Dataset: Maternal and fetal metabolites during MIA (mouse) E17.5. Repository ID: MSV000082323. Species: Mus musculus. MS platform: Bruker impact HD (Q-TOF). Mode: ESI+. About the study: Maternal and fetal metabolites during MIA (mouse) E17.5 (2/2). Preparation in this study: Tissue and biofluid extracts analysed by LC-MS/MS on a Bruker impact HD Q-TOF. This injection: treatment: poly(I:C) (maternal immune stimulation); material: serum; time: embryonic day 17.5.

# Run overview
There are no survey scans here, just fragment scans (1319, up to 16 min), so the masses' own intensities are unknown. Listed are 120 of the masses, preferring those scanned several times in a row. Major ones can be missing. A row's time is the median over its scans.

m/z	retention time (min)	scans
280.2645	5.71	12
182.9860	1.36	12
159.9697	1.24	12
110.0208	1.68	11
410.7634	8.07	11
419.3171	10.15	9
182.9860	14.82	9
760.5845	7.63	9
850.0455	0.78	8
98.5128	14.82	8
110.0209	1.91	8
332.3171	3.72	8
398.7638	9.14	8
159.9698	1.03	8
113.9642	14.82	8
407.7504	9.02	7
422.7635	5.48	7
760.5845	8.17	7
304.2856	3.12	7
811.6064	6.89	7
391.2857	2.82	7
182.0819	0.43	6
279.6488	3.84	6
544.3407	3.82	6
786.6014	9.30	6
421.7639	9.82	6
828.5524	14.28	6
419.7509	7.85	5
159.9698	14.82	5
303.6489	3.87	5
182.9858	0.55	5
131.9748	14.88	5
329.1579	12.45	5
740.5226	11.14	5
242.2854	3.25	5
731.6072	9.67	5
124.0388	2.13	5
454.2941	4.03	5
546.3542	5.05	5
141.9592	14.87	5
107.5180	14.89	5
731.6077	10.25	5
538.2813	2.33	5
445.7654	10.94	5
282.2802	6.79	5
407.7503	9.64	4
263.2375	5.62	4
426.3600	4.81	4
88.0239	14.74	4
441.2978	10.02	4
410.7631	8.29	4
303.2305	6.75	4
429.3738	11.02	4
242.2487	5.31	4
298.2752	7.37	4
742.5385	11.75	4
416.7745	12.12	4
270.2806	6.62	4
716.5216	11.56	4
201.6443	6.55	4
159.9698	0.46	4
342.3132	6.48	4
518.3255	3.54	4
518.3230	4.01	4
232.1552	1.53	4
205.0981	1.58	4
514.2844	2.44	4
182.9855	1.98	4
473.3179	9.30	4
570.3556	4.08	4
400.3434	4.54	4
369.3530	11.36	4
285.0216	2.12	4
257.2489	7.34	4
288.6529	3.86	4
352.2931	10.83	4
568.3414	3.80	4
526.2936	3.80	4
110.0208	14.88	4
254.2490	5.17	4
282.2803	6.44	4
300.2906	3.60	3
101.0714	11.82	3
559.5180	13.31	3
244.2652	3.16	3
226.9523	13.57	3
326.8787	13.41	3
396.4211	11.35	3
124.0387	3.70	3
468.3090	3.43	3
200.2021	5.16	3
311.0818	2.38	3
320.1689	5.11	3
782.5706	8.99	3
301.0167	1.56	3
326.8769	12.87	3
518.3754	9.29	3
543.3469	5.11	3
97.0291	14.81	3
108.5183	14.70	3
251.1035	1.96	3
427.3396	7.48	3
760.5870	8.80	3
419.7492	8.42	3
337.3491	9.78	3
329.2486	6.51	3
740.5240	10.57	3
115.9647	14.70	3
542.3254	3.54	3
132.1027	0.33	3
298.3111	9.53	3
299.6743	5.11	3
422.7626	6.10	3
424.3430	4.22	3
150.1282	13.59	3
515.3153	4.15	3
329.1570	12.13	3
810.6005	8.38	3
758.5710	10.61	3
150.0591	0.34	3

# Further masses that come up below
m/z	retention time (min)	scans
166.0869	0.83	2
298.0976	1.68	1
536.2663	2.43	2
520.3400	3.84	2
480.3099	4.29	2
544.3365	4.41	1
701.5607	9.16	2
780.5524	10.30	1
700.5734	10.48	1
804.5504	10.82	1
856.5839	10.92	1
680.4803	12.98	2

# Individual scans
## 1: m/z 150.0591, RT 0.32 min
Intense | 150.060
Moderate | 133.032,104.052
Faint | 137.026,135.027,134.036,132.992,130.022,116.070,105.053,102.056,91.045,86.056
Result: Likely Methionine, CSCCC(N)C(=O)O (C5H11NO2S, [M+H]+).
Fragment ions:
- 150.060 = precursor
- 133.032 = C5H9O2S+ loss of NH3
- 116.070 = C5H10NO2+ loss of H2S
- 104.052 = C4H10NS+ loss of CH2O2
- 102.056 = C4H8NO2+ loss of CH4S
Chance of each structure for C5H11NO2S [M+H]+:
- Methionine, CSCCC(N)C(=O)O (0.89)
- something else (0.11)

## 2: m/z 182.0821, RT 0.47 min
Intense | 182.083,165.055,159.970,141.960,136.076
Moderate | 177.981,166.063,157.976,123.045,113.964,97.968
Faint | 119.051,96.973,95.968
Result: C9H11NO3, seen as [M+H]+; assigned to Tyrosine, NC(Cc1ccc(O)cc1)C(=O)O.
Fragment ions:
- 182.083 = precursor
- 165.055 = C9H9O3+ loss of NH3
- 136.076 = C8H10NO+ tyrosine immonium
- 123.045 = C7H7O2+ loss of C2H5NO
Chance of each structure for C9H11NO3 [M+H]+:
- Tyrosine, NC(Cc1ccc(O)cc1)C(=O)O (0.92)
- something else (0.08)

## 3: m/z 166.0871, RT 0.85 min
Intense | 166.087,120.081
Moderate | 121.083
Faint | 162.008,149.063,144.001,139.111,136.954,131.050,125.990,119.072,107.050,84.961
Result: C9H11NO2, seen as [M+H]+; assigned to Phenylalanine, NC(Cc1ccccc1)C(=O)O.
Fragment ions:
- 166.087 = precursor
- 131.050 = C9H7O+ loss of H2O + NH3
- 120.081 = C8H10N+ phenylalanine immonium
Chance of each structure for C9H11NO2 [M+H]+:
- Phenylalanine, NC(Cc1ccccc1)C(=O)O (0.91)
- something else (0.09)

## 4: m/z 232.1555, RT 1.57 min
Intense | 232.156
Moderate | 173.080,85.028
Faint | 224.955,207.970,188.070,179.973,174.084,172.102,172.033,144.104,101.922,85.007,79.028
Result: CAR 4:0, C11H21NO4, [M+H]+; acylcarnitine by its class-specific fragments.
Fragment ions:
- 232.156 = precursor
- 173.080 = C8H13O4+ loss of C3H9N
- 85.028 = C4H5O2+ loss of C7H17NO2

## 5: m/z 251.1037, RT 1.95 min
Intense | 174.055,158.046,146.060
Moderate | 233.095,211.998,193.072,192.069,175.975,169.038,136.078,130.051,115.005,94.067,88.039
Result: C12H14N2O4, [M+H]+: CC(=O)NC(CC(=O)c1ccccc1N)C(=O)O or an isomer (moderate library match).
Fragment ions:
- 174.055 = C10H8NO2+ loss of C2H7NO2
- 158.046 = C6H8NO4+ loss of C6H7N
- 146.060 = C9H8NO+ loss of C3H7NO3
- 130.051 = C5H8NO3+ loss of C7H7NO
- 88.039 = C3H6NO2+ loss of C9H9NO2

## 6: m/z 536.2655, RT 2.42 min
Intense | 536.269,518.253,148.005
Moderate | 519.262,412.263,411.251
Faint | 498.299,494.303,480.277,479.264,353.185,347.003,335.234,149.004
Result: [M+Na]+ of C26H43NO7S; a weak lead is CC(CCC(=O)NCCS(=O)(=O)O)C1CCC2C3C(O)CC4CC(O)CCC4(C)C3CC(=O)C12C or something close to it.
Fragment ions:
- 536.269 = precursor
- 518.253 = C26H41NNaO6S+ loss of H2O
- 412.263 = C24H39NNaOS+ loss of C2H4O6
- 149.004 = C6H6NaOS+
- 148.005 = C2H7NNaO3S+

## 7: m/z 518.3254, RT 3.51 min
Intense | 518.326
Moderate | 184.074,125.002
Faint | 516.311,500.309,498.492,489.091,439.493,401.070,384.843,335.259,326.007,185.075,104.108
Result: Level 3: LPC 18:3 | C26H48NO7P | [M+H]+.
Fragment ions:
- 518.326 = precursor
- 335.259 = C21H35O3+ loss of C5H14NO4P
- 104.108 = C5H14NO+

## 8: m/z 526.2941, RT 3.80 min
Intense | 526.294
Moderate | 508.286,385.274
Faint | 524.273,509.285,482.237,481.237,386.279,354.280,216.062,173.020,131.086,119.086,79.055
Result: Lipid: LPE 22:6 (C27H44NO7P, [M+H]+). The chain is known only by its carbons and double bonds.
Fragment ions:
- 526.294 = precursor
- 508.286 = C27H43NO6P+ loss of H2O
- 481.237 = C25H38O7P+ loss of C2H7N
- 385.274 = C25H37O3+ loss of C2H8NO4P
- 354.280 = C24H36NO+ loss of C3H9O6P
- 216.062 = C5H15NO6P+
- 173.020 = C3H10O6P+
- 131.086 = C10H11+
- 119.086 = C9H11+
- 79.055 = C6H7+

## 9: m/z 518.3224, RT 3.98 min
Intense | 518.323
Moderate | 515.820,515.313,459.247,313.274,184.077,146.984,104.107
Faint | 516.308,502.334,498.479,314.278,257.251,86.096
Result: Likely the lipid LPC 16:0 (C24H50NO7P, [M+Na]+).
Fragment ions:
- 518.323 = precursor
- 459.247 = C21H41NaO7P+ loss of C3H9N
- 313.274 = C19H37O3+
- 184.077 = C12H10NO+
- 146.984 = C4H4O4P+
- 104.107 = C5H14NO+
- 86.096 = C5H12N+

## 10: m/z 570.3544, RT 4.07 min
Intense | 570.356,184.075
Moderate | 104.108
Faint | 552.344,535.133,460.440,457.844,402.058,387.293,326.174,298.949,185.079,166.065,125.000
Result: Level 3: LPC 22:5 | C30H52NO7P | [M+H]+.
Fragment ions:
- 570.356 = precursor
- 125.000 = C2H6O4P+

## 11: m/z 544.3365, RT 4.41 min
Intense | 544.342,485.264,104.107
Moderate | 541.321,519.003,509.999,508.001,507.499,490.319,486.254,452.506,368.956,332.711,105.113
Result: A weak lead: LPC 18:1, C26H52NO7P, [M+Na]+.

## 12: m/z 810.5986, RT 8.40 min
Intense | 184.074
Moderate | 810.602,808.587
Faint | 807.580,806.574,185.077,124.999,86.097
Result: Fragments are those of a phosphatidylcholine. Mass fits PC 38:4, C46H84NO8P, as [M+H]+.
Fragment ions:
- 810.602 = precursor
- 124.999 = C2H6O4P+

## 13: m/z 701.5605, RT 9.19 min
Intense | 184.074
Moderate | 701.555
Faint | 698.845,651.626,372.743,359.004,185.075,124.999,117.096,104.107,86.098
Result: [M+H]+ of SM 34:2;O2, C39H77N2O6P (rule-based lipid annotation).

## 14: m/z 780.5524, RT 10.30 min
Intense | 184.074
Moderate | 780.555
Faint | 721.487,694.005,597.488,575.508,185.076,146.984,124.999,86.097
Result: Level 3: PC 36:5 | C44H78NO8P | [M+H]+.
Fragment ions:
- 780.555 = precursor
- 184.074 = C5H15NO4P+
- 124.999 = C2H6O4P+

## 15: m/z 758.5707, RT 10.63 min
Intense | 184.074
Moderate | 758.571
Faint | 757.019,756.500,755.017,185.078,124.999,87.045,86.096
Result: Level 3: PC 34:2 | C42H80NO8P | [M+H]+.
Fragment ions:
- 758.571 = precursor
- 124.999 = C2H6O4P+

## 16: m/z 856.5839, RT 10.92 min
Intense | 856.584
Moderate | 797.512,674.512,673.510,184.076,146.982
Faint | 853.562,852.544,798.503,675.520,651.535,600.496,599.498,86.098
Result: A weak lead: PC 40:6, C48H84NO8P, [M+Na]+.
Fragment ions:
- 856.584 = precursor
- 798.503 = C44H74NNaO8P+ loss of C4H10
- 797.512 = C45H75NaO8P+ loss of C3H9N
- 184.076 = C12H10NO+
- 146.982 = C2H5NaO4P+

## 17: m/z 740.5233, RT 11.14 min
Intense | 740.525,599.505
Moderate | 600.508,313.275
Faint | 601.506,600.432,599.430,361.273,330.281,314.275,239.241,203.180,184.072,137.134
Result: [M+H]+ of PE 36:4, C41H74NO8P (rule-based lipid annotation).
Fragment ions:
- 740.525 = precursor
- 599.505 = C39H67O4+ loss of C2H8NO4P
- 361.273 = C23H37O3+
- 330.281 = C22H36NO+
- 313.275 = C19H37O3+
- 203.180 = C15H23+

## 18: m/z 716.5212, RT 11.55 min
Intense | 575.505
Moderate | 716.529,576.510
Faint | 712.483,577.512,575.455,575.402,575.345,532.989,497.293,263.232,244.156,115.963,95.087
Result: PE 34:2, C39H74NO8P, [M+H]+; phosphatidylethanolamine by its class-specific fragments.
Fragment ions:
- 716.529 = precursor
- 575.505 = C37H67O4+ loss of C2H8NO4P

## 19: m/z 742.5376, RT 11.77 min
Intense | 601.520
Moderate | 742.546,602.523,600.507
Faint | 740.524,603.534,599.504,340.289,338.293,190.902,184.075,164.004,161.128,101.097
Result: [M+H]+ of PE 36:3, C41H76NO8P (rule-based lipid annotation).
Fragment ions:
- 742.546 = precursor
- 603.534 = C39H71O4+ loss of C2H6NO4P
- 601.520 = C39H69O4+ loss of C2H8NO4P
- 600.507 = C35H71NO4P+ loss of C6H6O4
- 599.504 = C39H67O4+
- 101.097 = C6H13O+

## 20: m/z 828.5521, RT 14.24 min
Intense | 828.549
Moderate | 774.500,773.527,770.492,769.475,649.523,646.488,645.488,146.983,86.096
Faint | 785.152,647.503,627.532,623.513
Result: Likely the lipid PC 38:6 (C46H80NO8P, [M+Na]+).
Fragment ions:
- 828.549 = precursor
- 774.500 = C42H74NNaO8P+ loss of C4H6
- 769.475 = C43H71NaO8P+ loss of C3H9N
- 649.523 = C43H69O4+
- 86.096 = C5H12N+

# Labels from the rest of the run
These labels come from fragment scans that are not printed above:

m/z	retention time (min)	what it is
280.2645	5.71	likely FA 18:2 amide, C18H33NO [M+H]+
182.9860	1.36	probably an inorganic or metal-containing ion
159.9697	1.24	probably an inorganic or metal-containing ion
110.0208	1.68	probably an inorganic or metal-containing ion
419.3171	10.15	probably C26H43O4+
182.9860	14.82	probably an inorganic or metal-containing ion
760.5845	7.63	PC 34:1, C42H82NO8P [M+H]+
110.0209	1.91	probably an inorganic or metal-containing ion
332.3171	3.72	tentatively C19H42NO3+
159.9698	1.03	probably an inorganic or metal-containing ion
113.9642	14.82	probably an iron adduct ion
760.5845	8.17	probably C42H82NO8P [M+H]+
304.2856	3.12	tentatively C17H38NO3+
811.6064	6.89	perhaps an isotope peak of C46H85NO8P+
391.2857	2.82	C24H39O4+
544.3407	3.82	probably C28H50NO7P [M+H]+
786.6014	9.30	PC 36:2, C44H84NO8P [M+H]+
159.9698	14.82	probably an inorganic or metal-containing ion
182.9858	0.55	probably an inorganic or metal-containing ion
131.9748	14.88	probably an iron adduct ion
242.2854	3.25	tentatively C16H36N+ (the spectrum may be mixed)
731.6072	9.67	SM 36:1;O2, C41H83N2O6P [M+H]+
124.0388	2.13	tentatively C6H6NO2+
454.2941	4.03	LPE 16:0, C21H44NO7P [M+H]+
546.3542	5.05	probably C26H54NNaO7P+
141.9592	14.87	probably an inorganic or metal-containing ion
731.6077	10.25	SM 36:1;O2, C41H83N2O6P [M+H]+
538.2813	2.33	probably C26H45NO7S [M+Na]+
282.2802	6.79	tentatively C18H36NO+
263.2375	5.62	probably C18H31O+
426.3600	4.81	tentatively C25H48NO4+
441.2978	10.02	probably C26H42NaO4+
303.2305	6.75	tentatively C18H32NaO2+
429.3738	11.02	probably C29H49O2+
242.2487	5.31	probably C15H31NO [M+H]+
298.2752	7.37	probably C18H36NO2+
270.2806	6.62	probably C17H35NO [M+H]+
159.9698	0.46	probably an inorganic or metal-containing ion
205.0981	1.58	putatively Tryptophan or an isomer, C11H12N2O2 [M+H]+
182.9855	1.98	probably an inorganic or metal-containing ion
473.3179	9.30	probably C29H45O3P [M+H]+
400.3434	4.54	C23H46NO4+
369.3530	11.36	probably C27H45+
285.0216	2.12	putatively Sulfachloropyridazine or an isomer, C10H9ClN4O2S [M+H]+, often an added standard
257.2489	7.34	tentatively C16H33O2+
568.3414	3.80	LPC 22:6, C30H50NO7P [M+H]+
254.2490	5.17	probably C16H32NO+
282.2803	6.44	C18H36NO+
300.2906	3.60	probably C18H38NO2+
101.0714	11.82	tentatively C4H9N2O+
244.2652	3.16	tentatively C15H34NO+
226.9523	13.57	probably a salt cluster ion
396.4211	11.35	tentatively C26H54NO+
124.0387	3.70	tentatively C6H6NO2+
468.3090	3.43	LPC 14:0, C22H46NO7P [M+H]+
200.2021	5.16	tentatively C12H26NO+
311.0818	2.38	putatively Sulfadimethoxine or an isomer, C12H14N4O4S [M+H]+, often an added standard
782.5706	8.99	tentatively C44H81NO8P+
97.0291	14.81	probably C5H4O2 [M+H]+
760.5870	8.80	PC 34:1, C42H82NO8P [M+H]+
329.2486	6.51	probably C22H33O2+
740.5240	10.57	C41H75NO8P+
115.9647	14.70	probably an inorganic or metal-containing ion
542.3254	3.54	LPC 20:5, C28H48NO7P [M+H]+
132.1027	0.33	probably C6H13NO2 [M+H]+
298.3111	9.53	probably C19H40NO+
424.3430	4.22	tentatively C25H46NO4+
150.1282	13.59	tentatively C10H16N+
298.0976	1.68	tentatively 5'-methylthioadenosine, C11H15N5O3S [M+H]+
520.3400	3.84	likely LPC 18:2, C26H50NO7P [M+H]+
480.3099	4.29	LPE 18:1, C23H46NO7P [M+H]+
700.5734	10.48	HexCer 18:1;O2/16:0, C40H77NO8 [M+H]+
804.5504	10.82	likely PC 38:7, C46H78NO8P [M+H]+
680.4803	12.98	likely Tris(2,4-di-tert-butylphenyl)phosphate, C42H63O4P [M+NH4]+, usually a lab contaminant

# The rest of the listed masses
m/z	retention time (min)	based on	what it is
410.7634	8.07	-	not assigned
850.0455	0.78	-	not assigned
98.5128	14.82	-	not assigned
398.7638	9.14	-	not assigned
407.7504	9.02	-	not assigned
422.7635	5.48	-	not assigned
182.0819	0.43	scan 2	Tyrosine, C9H11NO3 [M+H]+
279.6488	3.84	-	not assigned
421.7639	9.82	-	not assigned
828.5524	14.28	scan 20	likely PC 38:6, C46H80NO8P [M+Na]+
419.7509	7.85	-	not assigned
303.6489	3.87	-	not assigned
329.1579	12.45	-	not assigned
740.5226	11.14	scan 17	PE 36:4, C41H74NO8P [M+H]+
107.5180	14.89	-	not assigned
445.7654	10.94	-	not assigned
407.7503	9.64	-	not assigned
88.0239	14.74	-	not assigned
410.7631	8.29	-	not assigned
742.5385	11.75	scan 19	PE 36:3, C41H76NO8P [M+H]+
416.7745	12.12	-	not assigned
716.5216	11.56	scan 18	PE 34:2, C39H74NO8P [M+H]+
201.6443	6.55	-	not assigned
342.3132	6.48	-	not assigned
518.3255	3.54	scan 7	LPC 18:3, C26H48NO7P [M+H]+
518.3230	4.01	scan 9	likely LPC 16:0, C24H50NO7P [M+Na]+
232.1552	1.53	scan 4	CAR 4:0, C11H21NO4 [M+H]+
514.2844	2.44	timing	probably [M+H]+ of the molecule that gives 536.2663 (C26H43NO7S)
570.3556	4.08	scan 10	LPC 22:5, C30H52NO7P [M+H]+
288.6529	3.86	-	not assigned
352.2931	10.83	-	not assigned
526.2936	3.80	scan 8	LPE 22:6, C27H44NO7P [M+H]+
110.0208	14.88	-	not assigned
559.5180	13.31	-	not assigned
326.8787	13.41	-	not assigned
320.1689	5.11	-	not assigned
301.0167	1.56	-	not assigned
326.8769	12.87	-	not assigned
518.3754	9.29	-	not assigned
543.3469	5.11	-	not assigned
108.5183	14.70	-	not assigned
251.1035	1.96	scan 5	tentatively CC(=O)NC(CC(=O)c1ccccc1N)C(=O)O or an isomer, C12H14N2O4 [M+H]+
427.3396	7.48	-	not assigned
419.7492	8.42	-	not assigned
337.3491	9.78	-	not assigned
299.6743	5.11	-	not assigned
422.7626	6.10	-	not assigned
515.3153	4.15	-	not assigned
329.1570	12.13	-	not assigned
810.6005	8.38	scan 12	PC 38:4, C46H84NO8P [M+H]+
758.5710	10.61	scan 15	PC 34:2, C42H80NO8P [M+H]+
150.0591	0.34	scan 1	likely Methionine, C5H11NO2S [M+H]+
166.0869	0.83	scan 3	Phenylalanine, C9H11NO2 [M+H]+
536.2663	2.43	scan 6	tentatively CC(CCC(=O)NCCS(=O)(=O)O)C1CCC2C3C(O)CC4CC(O)CCC4(C)C3CC(=O)C12C or an isomer, C26H43NO7S [M+Na]+
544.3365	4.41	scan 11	tentatively LPC 18:1, C26H52NO7P [M+Na]+
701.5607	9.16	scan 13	SM 34:2;O2, C39H77N2O6P [M+H]+
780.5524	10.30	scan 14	PC 36:5, C44H78NO8P [M+H]+
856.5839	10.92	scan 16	tentatively PC 40:6, C48H84NO8P [M+Na]+

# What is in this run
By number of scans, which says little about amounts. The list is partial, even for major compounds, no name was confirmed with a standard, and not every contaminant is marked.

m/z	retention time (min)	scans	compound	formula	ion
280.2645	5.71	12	likely FA 18:2 amide	C18H33NO	[M+H]+
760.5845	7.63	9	PC 34:1	C42H82NO8P	[M+H]+
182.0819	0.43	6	Tyrosine	C9H11NO3	[M+H]+
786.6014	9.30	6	PC 36:2	C44H84NO8P	[M+H]+
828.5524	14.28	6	likely PC 38:6	C46H80NO8P	[M+Na]+
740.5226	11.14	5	PE 36:4	C41H74NO8P	[M+H]+
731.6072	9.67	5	SM 36:1;O2	C41H83N2O6P	[M+H]+
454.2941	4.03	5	LPE 16:0	C21H44NO7P	[M+H]+
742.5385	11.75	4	PE 36:3	C41H76NO8P	[M+H]+
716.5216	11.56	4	PE 34:2	C39H74NO8P	[M+H]+
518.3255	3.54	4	LPC 18:3	C26H48NO7P	[M+H]+
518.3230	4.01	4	likely LPC 16:0	C24H50NO7P	[M+Na]+
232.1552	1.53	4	CAR 4:0	C11H21NO4	[M+H]+
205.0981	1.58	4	putatively Tryptophan or an isomer	C11H12N2O2	[M+H]+
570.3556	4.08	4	LPC 22:5	C30H52NO7P	[M+H]+
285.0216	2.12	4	putatively Sulfachloropyridazine or an isomer, often an added standard	C10H9ClN4O2S	[M+H]+
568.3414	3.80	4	LPC 22:6	C30H50NO7P	[M+H]+
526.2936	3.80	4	LPE 22:6	C27H44NO7P	[M+H]+
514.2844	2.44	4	tentatively CC(CCC(=O)NCCS(=O)(=O)O)C1CCC2C3C(O)CC4CC(O)CCC4(C)C3CC(=O)C12C or an isomer	C26H43NO7S	probably [M+H]+
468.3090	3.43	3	LPC 14:0	C22H46NO7P	[M+H]+
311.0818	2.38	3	putatively Sulfadimethoxine or an isomer, often an added standard	C12H14N4O4S	[M+H]+
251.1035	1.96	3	tentatively CC(=O)NC(CC(=O)c1ccccc1N)C(=O)O or an isomer	C12H14N2O4	[M+H]+
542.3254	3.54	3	LPC 20:5	C28H48NO7P	[M+H]+
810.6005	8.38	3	PC 38:4	C46H84NO8P	[M+H]+
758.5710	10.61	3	PC 34:2	C42H80NO8P	[M+H]+
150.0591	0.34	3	likely Methionine	C5H11NO2S	[M+H]+
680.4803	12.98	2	likely Tris(2,4-di-tert-butylphenyl)phosphate, usually a lab contaminant	C42H63O4P	[M+NH4]+
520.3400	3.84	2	likely LPC 18:2	C26H50NO7P	[M+H]+
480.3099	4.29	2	LPE 18:1	C23H46NO7P	[M+H]+
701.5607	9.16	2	SM 34:2;O2	C39H77N2O6P	[M+H]+
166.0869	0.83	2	Phenylalanine	C9H11NO2	[M+H]+
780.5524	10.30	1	PC 36:5	C44H78NO8P	[M+H]+
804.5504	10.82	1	likely PC 38:7	C46H78NO8P	[M+H]+
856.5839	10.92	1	tentatively PC 40:6	C48H84NO8P	[M+Na]+
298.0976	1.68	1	tentatively 5'-methylthioadenosine	C11H15N5O3S	[M+H]+
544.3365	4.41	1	tentatively LPC 18:1	C26H52NO7P	[M+Na]+
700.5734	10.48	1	HexCer 18:1;O2/16:0	C40H77NO8	[M+H]+